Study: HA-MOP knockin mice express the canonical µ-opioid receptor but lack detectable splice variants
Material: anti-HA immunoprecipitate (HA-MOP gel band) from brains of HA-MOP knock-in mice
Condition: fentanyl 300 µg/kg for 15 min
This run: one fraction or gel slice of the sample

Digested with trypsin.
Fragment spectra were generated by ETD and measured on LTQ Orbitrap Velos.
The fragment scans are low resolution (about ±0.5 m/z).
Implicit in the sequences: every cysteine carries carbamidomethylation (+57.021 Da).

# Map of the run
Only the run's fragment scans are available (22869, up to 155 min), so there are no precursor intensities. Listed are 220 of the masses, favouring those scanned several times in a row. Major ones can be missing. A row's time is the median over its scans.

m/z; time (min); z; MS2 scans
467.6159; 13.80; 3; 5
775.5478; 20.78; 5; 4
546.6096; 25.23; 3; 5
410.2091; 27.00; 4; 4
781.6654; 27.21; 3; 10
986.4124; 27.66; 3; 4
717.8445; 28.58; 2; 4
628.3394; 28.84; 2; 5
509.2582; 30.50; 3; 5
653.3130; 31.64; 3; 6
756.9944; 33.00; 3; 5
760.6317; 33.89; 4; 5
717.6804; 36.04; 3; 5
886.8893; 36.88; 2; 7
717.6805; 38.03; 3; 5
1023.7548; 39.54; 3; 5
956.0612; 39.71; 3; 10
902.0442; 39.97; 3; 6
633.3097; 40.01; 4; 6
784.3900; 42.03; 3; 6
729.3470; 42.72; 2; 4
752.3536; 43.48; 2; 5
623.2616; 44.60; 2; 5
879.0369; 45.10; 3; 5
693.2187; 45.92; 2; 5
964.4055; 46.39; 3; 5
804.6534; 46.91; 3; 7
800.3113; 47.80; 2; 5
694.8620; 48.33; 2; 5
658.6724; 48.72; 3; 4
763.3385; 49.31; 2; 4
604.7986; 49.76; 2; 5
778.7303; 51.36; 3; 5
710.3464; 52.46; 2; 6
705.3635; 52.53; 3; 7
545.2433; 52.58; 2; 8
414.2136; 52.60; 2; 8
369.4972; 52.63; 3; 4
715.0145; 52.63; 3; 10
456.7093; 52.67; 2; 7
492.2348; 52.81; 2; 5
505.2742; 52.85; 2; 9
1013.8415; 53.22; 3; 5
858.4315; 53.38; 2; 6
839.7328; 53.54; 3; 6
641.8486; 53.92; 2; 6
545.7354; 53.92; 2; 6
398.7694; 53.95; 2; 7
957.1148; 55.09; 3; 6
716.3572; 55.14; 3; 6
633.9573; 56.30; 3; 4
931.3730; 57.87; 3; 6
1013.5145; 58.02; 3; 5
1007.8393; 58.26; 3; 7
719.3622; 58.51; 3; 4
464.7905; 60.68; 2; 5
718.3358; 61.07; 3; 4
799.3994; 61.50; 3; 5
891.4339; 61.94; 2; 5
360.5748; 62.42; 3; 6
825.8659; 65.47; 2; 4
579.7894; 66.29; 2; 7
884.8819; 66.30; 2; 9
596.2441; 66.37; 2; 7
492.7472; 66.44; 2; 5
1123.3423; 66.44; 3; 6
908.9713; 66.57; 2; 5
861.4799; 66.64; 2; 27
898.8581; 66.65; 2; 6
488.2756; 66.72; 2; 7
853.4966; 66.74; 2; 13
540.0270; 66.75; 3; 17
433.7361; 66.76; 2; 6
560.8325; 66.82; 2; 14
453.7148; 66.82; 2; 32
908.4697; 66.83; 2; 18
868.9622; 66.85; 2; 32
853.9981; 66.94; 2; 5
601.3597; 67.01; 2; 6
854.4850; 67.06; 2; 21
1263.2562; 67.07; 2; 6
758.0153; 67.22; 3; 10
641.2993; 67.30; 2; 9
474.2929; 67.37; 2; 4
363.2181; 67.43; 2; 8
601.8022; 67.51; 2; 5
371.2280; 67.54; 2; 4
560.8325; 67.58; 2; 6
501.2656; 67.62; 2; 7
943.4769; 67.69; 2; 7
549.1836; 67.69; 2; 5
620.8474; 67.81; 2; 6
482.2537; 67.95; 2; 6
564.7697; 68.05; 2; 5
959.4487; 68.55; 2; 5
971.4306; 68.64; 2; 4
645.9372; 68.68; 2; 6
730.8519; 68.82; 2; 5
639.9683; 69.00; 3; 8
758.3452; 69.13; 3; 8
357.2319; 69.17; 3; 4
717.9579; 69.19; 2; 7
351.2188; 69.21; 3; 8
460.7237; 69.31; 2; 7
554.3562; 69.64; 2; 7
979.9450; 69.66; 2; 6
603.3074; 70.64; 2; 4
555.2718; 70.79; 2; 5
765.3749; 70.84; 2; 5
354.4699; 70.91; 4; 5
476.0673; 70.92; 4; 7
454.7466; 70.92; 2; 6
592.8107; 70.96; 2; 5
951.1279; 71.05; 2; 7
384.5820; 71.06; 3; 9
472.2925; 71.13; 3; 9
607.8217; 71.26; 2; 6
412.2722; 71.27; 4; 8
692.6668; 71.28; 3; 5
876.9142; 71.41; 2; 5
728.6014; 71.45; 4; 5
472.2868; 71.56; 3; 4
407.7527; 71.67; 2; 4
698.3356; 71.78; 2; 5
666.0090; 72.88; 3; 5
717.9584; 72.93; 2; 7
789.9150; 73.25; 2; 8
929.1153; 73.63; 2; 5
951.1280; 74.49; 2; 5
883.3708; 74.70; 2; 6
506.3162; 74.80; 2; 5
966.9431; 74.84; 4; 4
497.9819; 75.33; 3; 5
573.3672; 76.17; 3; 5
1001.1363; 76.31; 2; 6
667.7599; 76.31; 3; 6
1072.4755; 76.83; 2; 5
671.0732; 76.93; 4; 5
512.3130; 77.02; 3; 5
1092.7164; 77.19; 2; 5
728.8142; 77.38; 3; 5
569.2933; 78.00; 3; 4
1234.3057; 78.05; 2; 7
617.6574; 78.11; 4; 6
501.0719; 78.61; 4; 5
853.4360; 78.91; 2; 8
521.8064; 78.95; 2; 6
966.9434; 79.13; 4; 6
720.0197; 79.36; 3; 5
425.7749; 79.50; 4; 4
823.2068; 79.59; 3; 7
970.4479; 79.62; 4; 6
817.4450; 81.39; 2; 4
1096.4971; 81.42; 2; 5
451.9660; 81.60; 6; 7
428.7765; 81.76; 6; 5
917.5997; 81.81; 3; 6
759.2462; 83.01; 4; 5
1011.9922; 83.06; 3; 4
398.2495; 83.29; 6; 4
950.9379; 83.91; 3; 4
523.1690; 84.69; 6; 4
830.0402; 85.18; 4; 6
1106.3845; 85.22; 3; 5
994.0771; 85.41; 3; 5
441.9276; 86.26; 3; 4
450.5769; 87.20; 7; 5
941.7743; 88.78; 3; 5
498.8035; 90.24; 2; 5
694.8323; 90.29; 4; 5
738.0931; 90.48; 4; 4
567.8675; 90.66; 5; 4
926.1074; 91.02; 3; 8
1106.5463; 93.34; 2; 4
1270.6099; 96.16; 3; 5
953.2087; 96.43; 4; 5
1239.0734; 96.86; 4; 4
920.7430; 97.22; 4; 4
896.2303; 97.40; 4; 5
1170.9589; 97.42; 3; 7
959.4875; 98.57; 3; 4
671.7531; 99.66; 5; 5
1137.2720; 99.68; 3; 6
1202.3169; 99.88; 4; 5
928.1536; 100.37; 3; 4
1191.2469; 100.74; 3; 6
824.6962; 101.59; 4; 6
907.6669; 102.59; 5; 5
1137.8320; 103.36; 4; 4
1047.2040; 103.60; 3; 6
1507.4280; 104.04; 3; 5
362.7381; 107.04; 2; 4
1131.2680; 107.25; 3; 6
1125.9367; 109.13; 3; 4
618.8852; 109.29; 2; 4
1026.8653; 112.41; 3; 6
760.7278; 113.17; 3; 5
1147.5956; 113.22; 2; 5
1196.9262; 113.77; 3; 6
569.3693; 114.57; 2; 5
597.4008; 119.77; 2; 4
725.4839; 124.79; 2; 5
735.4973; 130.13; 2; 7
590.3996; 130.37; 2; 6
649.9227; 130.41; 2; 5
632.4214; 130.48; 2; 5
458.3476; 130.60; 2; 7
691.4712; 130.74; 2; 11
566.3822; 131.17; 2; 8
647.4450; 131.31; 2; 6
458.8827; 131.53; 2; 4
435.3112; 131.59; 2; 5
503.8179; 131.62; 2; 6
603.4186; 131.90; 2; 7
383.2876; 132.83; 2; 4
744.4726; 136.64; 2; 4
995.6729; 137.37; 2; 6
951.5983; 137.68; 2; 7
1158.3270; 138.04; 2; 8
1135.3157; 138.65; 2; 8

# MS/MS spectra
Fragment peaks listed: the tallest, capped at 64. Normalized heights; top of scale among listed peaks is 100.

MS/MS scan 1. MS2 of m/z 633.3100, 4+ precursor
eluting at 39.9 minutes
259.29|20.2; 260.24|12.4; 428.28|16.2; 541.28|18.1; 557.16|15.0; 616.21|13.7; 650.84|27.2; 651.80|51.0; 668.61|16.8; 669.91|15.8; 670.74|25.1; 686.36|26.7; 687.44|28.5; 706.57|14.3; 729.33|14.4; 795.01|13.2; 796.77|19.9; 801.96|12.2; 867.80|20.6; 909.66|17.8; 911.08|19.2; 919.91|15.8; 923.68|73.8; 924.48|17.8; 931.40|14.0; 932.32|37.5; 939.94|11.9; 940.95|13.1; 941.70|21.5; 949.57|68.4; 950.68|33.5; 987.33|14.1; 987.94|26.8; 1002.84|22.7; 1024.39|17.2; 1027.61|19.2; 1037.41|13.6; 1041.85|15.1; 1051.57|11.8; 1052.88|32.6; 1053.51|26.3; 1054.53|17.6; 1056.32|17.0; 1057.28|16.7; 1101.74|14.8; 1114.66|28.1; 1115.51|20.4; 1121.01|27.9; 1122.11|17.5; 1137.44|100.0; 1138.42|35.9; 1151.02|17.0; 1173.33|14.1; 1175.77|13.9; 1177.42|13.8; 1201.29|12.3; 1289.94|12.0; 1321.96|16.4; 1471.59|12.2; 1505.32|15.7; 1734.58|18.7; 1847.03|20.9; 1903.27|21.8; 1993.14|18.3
Putative IDs: {"SEGHEEKPLPPAQSQTQEGGPAAGK": 0.99}
What each peak is:
259.29|20.2 z3; 260.24|12.4 unknown; 428.28|16.2 c4; 541.28|18.1 z7; 557.16|15.0 unknown; 616.21|13.7 unknown; 650.84|27.2 unknown; 651.80|51.0 unknown; 668.61|16.8 unknown; 669.91|15.8 unknown; 670.74|25.1 unknown; 686.36|26.7 c6; 687.44|28.5 unknown; 706.57|14.3 unknown; 729.33|14.4 unknown; 795.01|13.2 unknown; 796.77|19.9 unknown; 801.96|12.2 unknown; 867.80|20.6 c16++ or y18++; 909.66|17.8 unknown; 911.08|19.2 unknown; 919.91|15.8 unknown; 923.68|73.8 z19++; 924.48|17.8 unknown; 931.40|14.0 unknown; 932.32|37.5 unknown; 939.94|11.9 unknown; 940.95|13.1 unknown; 941.70|21.5 unknown; 949.57|68.4 unknown; 950.68|33.5 unknown; 987.33|14.1 unknown; 987.94|26.8 unknown; 1002.84|22.7 unknown; 1024.39|17.2 unknown; 1027.61|19.2 z11; 1037.41|13.6 unknown; 1041.85|15.1 unknown; 1051.57|11.8 unknown; 1052.88|32.6 z21++; 1053.51|26.3 unknown; 1054.53|17.6 unknown; 1056.32|17.0 unknown; 1057.28|16.7 unknown; 1101.74|14.8 c21++; 1114.66|28.1 z12; 1115.51|20.4 unknown; 1121.01|27.9 unknown; 1122.11|17.5 unknown; 1137.44|100.0 c22++; 1138.42|35.9 unknown; 1151.02|17.0 unknown; 1173.33|14.1 unknown; 1175.77|13.9 unknown; 1177.42|13.8 unknown; 1201.29|12.3 c24++; 1289.94|12.0 unknown; 1321.96|16.4 unknown; 1471.59|12.2 unknown; 1505.32|15.7 unknown; 1734.58|18.7 unknown; 1847.03|20.9 unknown; 1903.27|21.8 unknown; 1993.14|18.3 unknown

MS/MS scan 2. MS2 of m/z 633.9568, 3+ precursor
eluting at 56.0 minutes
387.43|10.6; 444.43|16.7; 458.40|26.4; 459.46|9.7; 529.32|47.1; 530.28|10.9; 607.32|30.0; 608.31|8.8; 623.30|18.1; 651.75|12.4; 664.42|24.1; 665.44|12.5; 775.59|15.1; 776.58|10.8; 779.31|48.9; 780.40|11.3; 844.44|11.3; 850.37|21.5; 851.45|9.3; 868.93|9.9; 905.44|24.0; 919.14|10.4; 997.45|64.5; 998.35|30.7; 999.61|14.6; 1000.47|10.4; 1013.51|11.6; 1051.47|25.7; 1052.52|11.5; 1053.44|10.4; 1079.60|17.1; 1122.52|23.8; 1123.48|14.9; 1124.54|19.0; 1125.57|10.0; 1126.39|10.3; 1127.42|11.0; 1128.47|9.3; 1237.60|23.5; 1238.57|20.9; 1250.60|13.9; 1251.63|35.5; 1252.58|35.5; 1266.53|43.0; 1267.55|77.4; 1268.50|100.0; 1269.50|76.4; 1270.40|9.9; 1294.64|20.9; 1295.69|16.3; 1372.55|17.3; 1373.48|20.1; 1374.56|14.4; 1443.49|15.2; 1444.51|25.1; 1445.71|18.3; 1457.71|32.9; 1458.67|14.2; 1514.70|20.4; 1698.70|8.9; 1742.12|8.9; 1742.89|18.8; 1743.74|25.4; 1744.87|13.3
Putative IDs: {"SKPGAAM(ox)VEM(ox)ADGYAVDR": 0.99}
What each peak is:
387.43|10.6 unknown; 444.43|16.7 unknown; 458.40|26.4 c5; 459.46|9.7 unknown; 529.32|47.1 c6; 530.28|10.9 unknown; 607.32|30.0 z5; 608.31|8.8 unknown; 623.30|18.1 unknown; 651.75|12.4 unknown; 664.42|24.1 z6; 665.44|12.5 unknown; 775.59|15.1 unknown; 776.58|10.8 unknown; 779.31|48.9 z7; 780.40|11.3 unknown; 844.44|11.3 unknown; 850.37|21.5 z8; 851.45|9.3 unknown; 868.93|9.9 unknown; 905.44|24.0 unknown; 919.14|10.4 unknown; 997.45|64.5 z9; 998.35|30.7 unknown; 999.61|14.6 unknown; 1000.47|10.4 unknown; 1013.51|11.6 unknown; 1051.47|25.7 c10; 1052.52|11.5 unknown; 1053.44|10.4 unknown; 1079.60|17.1 unknown; 1122.52|23.8 c11; 1123.48|14.9 unknown; 1124.54|19.0 unknown; 1125.57|10.0 unknown; 1126.39|10.3 z10; 1127.42|11.0 unknown; 1128.47|9.3 unknown; 1237.60|23.5 c12; 1238.57|20.9 unknown; 1250.60|13.9 unknown; 1251.63|35.5 unknown; 1252.58|35.5 unknown; 1266.53|43.0 unknown; 1267.55|77.4 unknown; 1268.50|100.0 unknown; 1269.50|76.4 unknown; 1270.40|9.9 unknown; 1294.64|20.9 c13; 1295.69|16.3 unknown; 1372.55|17.3 z12; 1373.48|20.1 unknown; 1374.56|14.4 unknown; 1443.49|15.2 z13; 1444.51|25.1 unknown; 1445.71|18.3 unknown; 1457.71|32.9 c14; 1458.67|14.2 unknown; 1514.70|20.4 z14; 1698.70|8.9 unknown; 1742.12|8.9 unknown; 1742.89|18.8 c17; 1743.74|25.4 unknown; 1744.87|13.3 unknown

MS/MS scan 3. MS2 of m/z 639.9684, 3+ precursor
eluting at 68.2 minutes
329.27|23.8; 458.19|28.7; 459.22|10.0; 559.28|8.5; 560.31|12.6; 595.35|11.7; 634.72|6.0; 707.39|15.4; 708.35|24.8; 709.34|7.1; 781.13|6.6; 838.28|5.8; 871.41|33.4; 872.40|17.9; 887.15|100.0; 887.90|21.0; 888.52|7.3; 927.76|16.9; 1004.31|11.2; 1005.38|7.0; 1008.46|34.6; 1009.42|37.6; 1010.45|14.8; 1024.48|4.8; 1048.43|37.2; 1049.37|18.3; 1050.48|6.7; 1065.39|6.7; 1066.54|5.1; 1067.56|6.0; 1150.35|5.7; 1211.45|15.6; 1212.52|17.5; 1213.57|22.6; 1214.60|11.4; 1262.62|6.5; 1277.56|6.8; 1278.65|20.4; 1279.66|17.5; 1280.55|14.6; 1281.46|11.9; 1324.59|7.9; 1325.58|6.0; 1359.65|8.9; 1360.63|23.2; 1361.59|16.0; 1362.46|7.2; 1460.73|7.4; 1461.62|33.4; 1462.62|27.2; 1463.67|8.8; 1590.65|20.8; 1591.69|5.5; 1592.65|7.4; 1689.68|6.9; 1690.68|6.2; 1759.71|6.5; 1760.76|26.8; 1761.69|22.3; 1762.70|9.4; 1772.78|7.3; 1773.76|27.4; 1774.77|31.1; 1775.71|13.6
Putative IDs: {"ENPTTFM(ox)GHYLHEVAR": 0.99}
What each peak is:
329.27|23.8 z3; 458.19|28.7 z4; 459.22|10.0 c4; 559.28|8.5 unknown; 560.31|12.6 c5; 595.35|11.7 z5; 634.72|6.0 unknown; 707.39|15.4 c6; 708.35|24.8 z6; 709.34|7.1 unknown; 781.13|6.6 unknown; 838.28|5.8 unknown; 871.41|33.4 z7; 872.40|17.9 unknown; 887.15|100.0 z15++; 887.90|21.0 unknown; 888.52|7.3 unknown; 927.76|16.9 unknown; 1004.31|11.2 unknown; 1005.38|7.0 unknown; 1008.46|34.6 z8; 1009.42|37.6 unknown; 1010.45|14.8 unknown; 1024.48|4.8 unknown; 1048.43|37.2 c9; 1049.37|18.3 unknown; 1050.48|6.7 unknown; 1065.39|6.7 z9; 1066.54|5.1 unknown; 1067.56|6.0 unknown; 1150.35|5.7 unknown; 1211.45|15.6 c10; 1212.52|17.5 z10; 1213.57|22.6 unknown; 1214.60|11.4 unknown; 1262.62|6.5 unknown; 1277.56|6.8 unknown; 1278.65|20.4 unknown; 1279.66|17.5 unknown; 1280.55|14.6 unknown; 1281.46|11.9 unknown; 1324.59|7.9 c11; 1325.58|6.0 unknown; 1359.65|8.9 z11; 1360.63|23.2 unknown; 1361.59|16.0 unknown; 1362.46|7.2 unknown; 1460.73|7.4 z12; 1461.62|33.4 c12; 1462.62|27.2 unknown; 1463.67|8.8 unknown; 1590.65|20.8 c13; 1591.69|5.5 unknown; 1592.65|7.4 unknown; 1689.68|6.9 c14; 1690.68|6.2 unknown; 1759.71|6.5 unknown; 1760.76|26.8 c15; 1761.69|22.3 unknown; 1762.70|9.4 unknown; 1772.78|7.3 z15; 1773.76|27.4 unknown; 1774.77|31.1 unknown; 1775.71|13.6 unknown

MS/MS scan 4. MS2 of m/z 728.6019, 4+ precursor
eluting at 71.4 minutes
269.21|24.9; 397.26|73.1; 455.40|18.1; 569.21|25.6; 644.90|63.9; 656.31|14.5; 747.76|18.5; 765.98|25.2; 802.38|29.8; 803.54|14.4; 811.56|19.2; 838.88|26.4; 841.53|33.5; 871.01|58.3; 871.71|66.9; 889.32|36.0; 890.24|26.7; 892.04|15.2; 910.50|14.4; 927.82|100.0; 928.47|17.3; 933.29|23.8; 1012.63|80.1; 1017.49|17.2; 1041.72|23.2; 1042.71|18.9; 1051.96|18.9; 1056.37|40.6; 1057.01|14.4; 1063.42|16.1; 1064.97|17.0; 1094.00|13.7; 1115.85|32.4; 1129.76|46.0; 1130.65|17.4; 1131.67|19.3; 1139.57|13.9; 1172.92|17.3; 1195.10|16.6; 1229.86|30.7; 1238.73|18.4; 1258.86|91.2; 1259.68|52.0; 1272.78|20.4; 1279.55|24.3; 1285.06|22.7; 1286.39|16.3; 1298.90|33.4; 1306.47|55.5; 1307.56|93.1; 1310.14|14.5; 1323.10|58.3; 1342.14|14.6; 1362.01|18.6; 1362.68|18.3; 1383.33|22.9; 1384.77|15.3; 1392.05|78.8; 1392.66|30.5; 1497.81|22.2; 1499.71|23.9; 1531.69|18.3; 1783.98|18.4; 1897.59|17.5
Putative IDs: {"NHKEEM(ox)SQLTGQNSGDVNVEINVAPGK": 0.99}
What each peak is:
269.21|24.9 c2; 397.26|73.1 c3; 455.40|18.1 z5; 569.21|25.6 z6; 644.90|63.9 c11++; 656.31|14.5 unknown; 747.76|18.5 unknown; 765.98|25.2 c13++; 802.38|29.8 c6; 803.54|14.4 unknown; 811.56|19.2 z8; 838.88|26.4 unknown; 841.53|33.5 z17++; 871.01|58.3 unknown; 871.71|66.9 unknown; 889.32|36.0 c7; 890.24|26.7 unknown; 892.04|15.2 z18++; 910.50|14.4 z9; 927.82|100.0 unknown; 928.47|17.3 c26+++; 933.29|23.8 unknown; 1012.63|80.1 z20++; 1017.49|17.2 c8; 1041.72|23.2 unknown; 1042.71|18.9 unknown; 1051.96|18.9 c19++; 1056.37|40.6 z21++; 1057.01|14.4 unknown; 1063.42|16.1 unknown; 1064.97|17.0 unknown; 1094.00|13.7 unknown; 1115.85|32.4 c20++; 1129.76|46.0 z22++; 1130.65|17.4 unknown; 1131.67|19.3 unknown; 1139.57|13.9 unknown; 1172.92|17.3 c21++; 1195.10|16.6 unknown; 1229.86|30.7 c22++; 1238.73|18.4 z12; 1258.86|91.2 z24++; 1259.68|52.0 unknown; 1272.78|20.4 unknown; 1279.55|24.3 c23++; 1285.06|22.7 unknown; 1286.39|16.3 unknown; 1298.90|33.4 unknown; 1306.47|55.5 unknown; 1307.56|93.1 unknown; 1310.14|14.5 unknown; 1323.10|58.3 z25++; 1342.14|14.6 unknown; 1362.01|18.6 unknown; 1362.68|18.3 unknown; 1383.33|22.9 unknown; 1384.77|15.3 unknown; 1392.05|78.8 c26++; 1392.66|30.5 unknown; 1497.81|22.2 unknown; 1499.71|23.9 unknown; 1531.69|18.3 unknown; 1783.98|18.4 unknown; 1897.59|17.5 unknown

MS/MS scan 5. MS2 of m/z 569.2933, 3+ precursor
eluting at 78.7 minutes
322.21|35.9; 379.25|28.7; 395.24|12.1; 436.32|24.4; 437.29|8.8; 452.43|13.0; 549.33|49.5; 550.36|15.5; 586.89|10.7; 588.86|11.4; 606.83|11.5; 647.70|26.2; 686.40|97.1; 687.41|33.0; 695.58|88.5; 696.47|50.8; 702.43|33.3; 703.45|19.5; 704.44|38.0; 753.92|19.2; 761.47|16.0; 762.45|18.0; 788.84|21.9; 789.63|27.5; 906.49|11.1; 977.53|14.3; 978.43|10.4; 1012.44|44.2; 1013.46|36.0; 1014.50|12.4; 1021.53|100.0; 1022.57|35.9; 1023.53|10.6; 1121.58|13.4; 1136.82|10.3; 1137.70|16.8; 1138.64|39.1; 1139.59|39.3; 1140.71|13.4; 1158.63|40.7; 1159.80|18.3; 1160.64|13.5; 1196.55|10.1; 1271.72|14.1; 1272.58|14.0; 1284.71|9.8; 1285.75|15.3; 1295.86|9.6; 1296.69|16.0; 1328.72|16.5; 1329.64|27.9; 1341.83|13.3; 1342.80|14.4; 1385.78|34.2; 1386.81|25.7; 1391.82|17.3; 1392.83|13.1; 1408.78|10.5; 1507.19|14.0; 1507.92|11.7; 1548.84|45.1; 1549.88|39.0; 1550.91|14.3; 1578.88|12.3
Putative IDs: {"IADLPPANPDHIGGYR": 0.99}
What each peak is:
322.21|35.9 z2; 379.25|28.7 z3; 395.24|12.1 unknown; 436.32|24.4 z4; 437.29|8.8 unknown; 452.43|13.0 unknown; 549.33|49.5 z5; 550.36|15.5 unknown; 586.89|10.7 unknown; 588.86|11.4 unknown; 606.83|11.5 unknown; 647.70|26.2 unknown; 686.40|97.1 z6; 687.41|33.0 unknown; 695.58|88.5 c7; 696.47|50.8 unknown; 702.43|33.3 unknown; 703.45|19.5 unknown; 704.44|38.0 unknown; 753.92|19.2 unknown; 761.47|16.0 unknown; 762.45|18.0 unknown; 788.84|21.9 z15++; 789.63|27.5 unknown; 906.49|11.1 c9; 977.53|14.3 unknown; 978.43|10.4 unknown; 1012.44|44.2 z9; 1013.46|36.0 unknown; 1014.50|12.4 unknown; 1021.53|100.0 c10; 1022.57|35.9 unknown; 1023.53|10.6 unknown; 1121.58|13.4 unknown; 1136.82|10.3 unknown; 1137.70|16.8 unknown; 1138.64|39.1 unknown; 1139.59|39.3 unknown; 1140.71|13.4 unknown; 1158.63|40.7 c11; 1159.80|18.3 unknown; 1160.64|13.5 unknown; 1196.55|10.1 unknown; 1271.72|14.1 c12; 1272.58|14.0 unknown; 1284.71|9.8 unknown; 1285.75|15.3 unknown; 1295.86|9.6 unknown; 1296.69|16.0 unknown; 1328.72|16.5 c13; 1329.64|27.9 unknown; 1341.83|13.3 unknown; 1342.80|14.4 unknown; 1385.78|34.2 c14; 1386.81|25.7 unknown; 1391.82|17.3 unknown; 1392.83|13.1 unknown; 1408.78|10.5 unknown; 1507.19|14.0 unknown; 1507.92|11.7 unknown; 1548.84|45.1 c15; 1549.88|39.0 unknown; 1550.91|14.3 unknown; 1578.88|12.3 unknown

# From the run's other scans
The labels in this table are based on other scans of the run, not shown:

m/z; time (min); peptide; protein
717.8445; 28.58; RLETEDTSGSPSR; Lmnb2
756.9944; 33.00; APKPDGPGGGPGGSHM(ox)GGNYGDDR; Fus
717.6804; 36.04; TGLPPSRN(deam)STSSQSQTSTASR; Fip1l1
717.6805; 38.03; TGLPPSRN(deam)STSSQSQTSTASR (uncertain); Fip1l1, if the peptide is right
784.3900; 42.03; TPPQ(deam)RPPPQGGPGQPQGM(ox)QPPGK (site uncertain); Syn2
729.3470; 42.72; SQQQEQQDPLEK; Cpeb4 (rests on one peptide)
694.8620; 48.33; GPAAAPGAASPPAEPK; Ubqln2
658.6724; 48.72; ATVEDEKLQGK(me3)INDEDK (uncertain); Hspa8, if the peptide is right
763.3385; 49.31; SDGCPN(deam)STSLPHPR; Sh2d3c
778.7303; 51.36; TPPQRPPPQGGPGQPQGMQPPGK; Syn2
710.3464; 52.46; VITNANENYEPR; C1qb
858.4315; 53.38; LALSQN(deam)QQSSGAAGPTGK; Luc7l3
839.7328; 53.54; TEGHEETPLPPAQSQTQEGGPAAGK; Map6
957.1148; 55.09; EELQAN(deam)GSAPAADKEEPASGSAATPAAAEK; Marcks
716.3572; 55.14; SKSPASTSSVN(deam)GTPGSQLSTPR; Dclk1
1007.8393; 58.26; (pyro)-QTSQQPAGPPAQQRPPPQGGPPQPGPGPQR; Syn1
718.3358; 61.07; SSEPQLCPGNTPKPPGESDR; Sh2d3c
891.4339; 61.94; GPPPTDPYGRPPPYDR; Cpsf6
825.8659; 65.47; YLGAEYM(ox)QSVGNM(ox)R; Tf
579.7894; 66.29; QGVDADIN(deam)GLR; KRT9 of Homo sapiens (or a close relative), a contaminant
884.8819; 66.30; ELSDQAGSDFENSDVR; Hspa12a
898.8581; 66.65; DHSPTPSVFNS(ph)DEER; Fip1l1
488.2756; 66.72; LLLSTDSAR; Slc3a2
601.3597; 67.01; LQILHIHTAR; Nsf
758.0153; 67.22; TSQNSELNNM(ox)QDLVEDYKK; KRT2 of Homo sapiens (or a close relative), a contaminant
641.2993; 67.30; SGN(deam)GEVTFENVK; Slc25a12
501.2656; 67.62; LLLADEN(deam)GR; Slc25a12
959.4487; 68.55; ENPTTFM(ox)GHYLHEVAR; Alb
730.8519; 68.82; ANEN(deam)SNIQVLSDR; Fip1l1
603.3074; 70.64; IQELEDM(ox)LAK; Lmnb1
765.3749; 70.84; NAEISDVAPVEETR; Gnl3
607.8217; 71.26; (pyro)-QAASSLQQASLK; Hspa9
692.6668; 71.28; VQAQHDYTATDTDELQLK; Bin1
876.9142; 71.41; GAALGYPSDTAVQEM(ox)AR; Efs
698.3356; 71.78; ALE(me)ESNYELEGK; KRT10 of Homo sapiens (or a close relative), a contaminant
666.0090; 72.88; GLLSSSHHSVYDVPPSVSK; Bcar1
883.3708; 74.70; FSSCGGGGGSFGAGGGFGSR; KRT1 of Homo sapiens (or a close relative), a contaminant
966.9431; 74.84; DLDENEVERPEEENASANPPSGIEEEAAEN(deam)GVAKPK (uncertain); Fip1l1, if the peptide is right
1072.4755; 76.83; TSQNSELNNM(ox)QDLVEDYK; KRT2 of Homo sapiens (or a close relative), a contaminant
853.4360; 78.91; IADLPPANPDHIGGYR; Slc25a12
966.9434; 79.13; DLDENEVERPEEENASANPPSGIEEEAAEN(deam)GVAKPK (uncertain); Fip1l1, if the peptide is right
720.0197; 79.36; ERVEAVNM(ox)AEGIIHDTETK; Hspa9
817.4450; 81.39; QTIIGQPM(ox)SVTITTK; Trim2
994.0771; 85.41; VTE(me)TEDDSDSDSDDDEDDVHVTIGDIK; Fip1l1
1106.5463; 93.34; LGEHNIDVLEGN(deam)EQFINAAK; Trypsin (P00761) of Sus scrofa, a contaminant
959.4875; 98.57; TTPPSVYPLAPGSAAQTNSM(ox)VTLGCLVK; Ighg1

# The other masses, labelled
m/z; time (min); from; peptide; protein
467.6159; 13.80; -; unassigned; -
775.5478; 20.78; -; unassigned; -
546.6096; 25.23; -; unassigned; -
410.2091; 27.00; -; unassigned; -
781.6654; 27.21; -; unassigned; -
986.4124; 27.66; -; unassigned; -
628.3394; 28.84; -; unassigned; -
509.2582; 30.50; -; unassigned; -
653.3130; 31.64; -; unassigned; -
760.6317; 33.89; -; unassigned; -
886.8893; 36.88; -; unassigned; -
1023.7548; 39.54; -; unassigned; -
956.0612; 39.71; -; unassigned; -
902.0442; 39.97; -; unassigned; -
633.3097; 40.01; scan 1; SEGHEEKPLPPAQSQTQEGGPAAGK; Map6
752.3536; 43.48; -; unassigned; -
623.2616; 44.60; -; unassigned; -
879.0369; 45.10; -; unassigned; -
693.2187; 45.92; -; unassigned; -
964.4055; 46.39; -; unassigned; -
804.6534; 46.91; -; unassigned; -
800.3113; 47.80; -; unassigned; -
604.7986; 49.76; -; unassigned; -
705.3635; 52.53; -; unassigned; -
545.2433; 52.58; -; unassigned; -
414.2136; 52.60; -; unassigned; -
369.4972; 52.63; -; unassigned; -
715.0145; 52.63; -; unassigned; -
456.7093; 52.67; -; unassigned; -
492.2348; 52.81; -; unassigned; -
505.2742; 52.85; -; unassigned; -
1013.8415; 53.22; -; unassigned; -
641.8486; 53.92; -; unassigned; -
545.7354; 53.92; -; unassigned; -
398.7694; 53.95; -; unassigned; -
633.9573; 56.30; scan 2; SKPGAAM(ox)VEM(ox)ADGYAVDR; Hnrnpl
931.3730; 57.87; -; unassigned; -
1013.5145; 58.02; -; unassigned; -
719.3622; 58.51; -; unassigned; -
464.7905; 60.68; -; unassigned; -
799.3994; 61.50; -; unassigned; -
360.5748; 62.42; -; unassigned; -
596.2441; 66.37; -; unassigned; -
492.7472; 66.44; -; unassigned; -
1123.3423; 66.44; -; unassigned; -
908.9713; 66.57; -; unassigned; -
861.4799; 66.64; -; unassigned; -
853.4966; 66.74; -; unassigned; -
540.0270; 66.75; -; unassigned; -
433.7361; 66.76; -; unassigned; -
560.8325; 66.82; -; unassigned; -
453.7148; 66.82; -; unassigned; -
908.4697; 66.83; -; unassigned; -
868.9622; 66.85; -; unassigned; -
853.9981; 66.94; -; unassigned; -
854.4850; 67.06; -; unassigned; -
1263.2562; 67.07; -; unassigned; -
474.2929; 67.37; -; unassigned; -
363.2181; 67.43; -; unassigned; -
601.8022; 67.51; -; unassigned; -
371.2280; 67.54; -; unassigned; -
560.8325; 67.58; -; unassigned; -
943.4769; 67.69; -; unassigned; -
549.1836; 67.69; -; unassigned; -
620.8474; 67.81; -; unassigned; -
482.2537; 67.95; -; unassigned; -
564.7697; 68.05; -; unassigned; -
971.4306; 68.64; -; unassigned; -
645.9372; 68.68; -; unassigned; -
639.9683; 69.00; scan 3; ENPTTFM(ox)GHYLHEVAR; Alb
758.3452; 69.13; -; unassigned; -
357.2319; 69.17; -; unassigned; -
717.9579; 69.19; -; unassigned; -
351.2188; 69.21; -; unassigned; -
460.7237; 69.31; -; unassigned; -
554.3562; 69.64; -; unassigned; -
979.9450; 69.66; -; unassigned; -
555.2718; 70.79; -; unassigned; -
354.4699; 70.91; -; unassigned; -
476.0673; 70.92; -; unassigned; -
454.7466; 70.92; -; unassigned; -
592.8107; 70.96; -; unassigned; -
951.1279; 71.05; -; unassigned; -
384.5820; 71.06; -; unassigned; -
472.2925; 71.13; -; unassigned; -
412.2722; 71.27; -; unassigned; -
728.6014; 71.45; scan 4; NHKEEM(ox)SQLTGQNSGDVNVEINVAPGK; KRT9 of Homo sapiens (or a close relative), a contaminant
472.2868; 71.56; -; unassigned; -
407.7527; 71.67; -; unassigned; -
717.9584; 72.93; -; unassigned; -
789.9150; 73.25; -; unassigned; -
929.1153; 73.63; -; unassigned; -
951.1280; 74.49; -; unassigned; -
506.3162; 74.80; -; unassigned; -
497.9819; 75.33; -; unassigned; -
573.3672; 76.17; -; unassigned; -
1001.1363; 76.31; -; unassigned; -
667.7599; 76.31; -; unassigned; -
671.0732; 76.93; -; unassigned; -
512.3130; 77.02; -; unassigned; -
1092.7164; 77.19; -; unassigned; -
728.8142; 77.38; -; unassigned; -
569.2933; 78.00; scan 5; IADLPPANPDHIGGYR; Slc25a12
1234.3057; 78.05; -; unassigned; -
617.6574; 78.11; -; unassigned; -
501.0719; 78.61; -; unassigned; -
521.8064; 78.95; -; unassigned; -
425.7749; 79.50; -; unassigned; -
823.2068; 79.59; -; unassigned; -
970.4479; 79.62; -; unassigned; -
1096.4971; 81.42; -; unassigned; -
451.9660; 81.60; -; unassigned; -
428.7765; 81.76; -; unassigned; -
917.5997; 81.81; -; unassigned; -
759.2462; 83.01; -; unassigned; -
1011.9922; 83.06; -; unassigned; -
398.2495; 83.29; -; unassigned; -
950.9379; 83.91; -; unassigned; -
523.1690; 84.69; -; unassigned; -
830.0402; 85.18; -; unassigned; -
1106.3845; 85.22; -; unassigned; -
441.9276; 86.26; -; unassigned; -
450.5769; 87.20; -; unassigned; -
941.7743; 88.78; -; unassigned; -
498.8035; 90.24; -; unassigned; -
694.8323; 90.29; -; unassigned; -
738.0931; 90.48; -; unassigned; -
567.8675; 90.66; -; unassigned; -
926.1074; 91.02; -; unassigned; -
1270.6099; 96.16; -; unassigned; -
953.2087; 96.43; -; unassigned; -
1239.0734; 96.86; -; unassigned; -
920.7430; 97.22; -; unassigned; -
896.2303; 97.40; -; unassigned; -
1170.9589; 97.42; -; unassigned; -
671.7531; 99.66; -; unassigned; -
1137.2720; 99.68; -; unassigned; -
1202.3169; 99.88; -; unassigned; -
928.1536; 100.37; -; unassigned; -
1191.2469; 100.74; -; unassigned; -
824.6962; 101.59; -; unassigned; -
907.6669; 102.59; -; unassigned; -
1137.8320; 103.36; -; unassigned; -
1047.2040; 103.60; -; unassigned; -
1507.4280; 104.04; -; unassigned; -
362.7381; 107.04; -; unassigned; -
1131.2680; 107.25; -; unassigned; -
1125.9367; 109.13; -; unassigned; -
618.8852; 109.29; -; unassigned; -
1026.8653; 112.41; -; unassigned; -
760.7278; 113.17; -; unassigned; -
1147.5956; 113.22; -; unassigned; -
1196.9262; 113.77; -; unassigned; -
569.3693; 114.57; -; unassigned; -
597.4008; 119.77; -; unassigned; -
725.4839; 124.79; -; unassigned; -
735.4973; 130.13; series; probably an ethoxylated polymer, one of a series with steps of C2H4O; -
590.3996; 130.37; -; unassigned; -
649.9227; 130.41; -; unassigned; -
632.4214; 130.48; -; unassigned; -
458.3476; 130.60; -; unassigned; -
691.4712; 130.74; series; probably an ethoxylated polymer, one of a series with steps of C2H4O; -
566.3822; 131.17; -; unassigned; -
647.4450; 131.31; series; probably an ethoxylated polymer, one of a series with steps of C2H4O; -
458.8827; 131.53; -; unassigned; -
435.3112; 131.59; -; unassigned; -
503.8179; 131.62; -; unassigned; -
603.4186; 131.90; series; probably an ethoxylated polymer, one of a series with steps of C2H4O; -
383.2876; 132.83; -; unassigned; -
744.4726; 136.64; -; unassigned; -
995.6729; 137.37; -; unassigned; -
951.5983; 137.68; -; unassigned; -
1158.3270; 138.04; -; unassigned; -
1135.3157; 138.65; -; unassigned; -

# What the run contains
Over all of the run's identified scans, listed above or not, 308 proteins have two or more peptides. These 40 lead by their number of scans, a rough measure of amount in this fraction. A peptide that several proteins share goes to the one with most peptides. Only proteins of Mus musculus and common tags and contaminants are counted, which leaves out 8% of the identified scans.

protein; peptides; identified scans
Trypsin (P00761, Sus scrofa), a common contaminant; 25; 321
Keratin, type II cytoskeletal 1 (KRT1, P04264, Homo sapiens), a common contaminant; 42; 148
Lamin-B1 (Lmnb1, P14733); 50; 120
Keratin, type I cytoskeletal 9 (KRT9, P35527, Homo sapiens), a common contaminant; 37; 116
Heat shock cognate 71 kDa protein (Hspa8, P63017); 34; 101
Vesicle-fusing ATPase (Nsf, P46460); 45; 95
Pre-mRNA 3'-end-processing factor FIP1 (Fip1l1, Q9D824); 20; 88
Albumin (Alb, P07724); 37; 82
Keratin, type II cytoskeletal 2 epidermal (KRT2, P35908, Homo sapiens), a common contaminant; 34; 79
Synapsin-1 (Syn1, O88935); 27; 77
Electrogenic aspartate/glutamate antiporter SLC25A12, mitochondrial (Slc25a12, Q8BH59); 32; 74
Lamin-B2 (Lmnb2, P21619); 37; 73
Albumin (ALB, P02769, Bos taurus), a common contaminant; 40; 72
Keratin, type I cytoskeletal 10 (KRT10, P13645, Homo sapiens), a common contaminant; 39; 71
Neurofilament light polypeptide (Nefl, P08551); 35; 70
Stress-70 protein, mitochondrial (Hspa9, P38647); 30; 65
Prelamin-A/C (Lmna, P48678); 33; 64
SH2 domain-containing protein 3C (Sh2d3c, Q9QZS8); 30; 60
V-type proton ATPase catalytic subunit A (Atp6v1a, P50516); 28; 58
Cleavage and polyadenylation specificity factor subunit 3 (Cpsf3, Q9QXK7); 24; 50
Heat shock 70 kDa protein 12A (Hspa12a, Q8K0U4); 27; 48
MICOS complex subunit Mic60 (Immt, Q8CAQ8); 25; 48
ATP-dependent RNA helicase DDX3X (Ddx3x, Q62167); 26; 47
Endoplasmic reticulum chaperone BiP (Hspa5, P20029); 28; 44
Aconitate hydratase, mitochondrial (Aco2, Q99KI0); 27; 43
Tripartite motif-containing protein 3 (Trim3, Q9R1R2); 26; 41
Hornerin (HRNR, Q86YZ3, Homo sapiens), a common contaminant; 13; 41
Rho GTPase-activating protein 26 (Arhgap26, Q6ZQ82); 25; 40
Serine/threonine-protein kinase DCLK1 (Dclk1, Q9JLM8); 21; 40
Dihydropyrimidinase-related protein 2 (Dpysl2, O08553); 19; 38
Immunoglobulin heavy constant mu (Ighm, P01872); 17; 38
Microfibrillar-associated protein 1A (Mfap1a, C0HKD8); 17; 38
Microtubule-associated protein 6 (Map6, Q7TSJ2); 14; 38
Excitatory amino acid transporter 2 (Slc1a2, P43006); 12; 36
Probable ATP-dependent RNA helicase DDX41 (Ddx41, Q91VN6); 23; 35
Guanine nucleotide-binding protein-like 3 (Gnl3, Q8CI11); 17; 33
Ig gamma-1 chain C region, membrane-bound form (Ighg1, P01869); 13; 32
Embryonal Fyn-associated substrate (Efs, Q64355); 18; 30
Dynamin-1-like protein (Dnm1l, Q8K1M6); 17; 30
Protein-glutamine gamma-glutamyltransferase 2 (Tgm2, P21981); 22; 29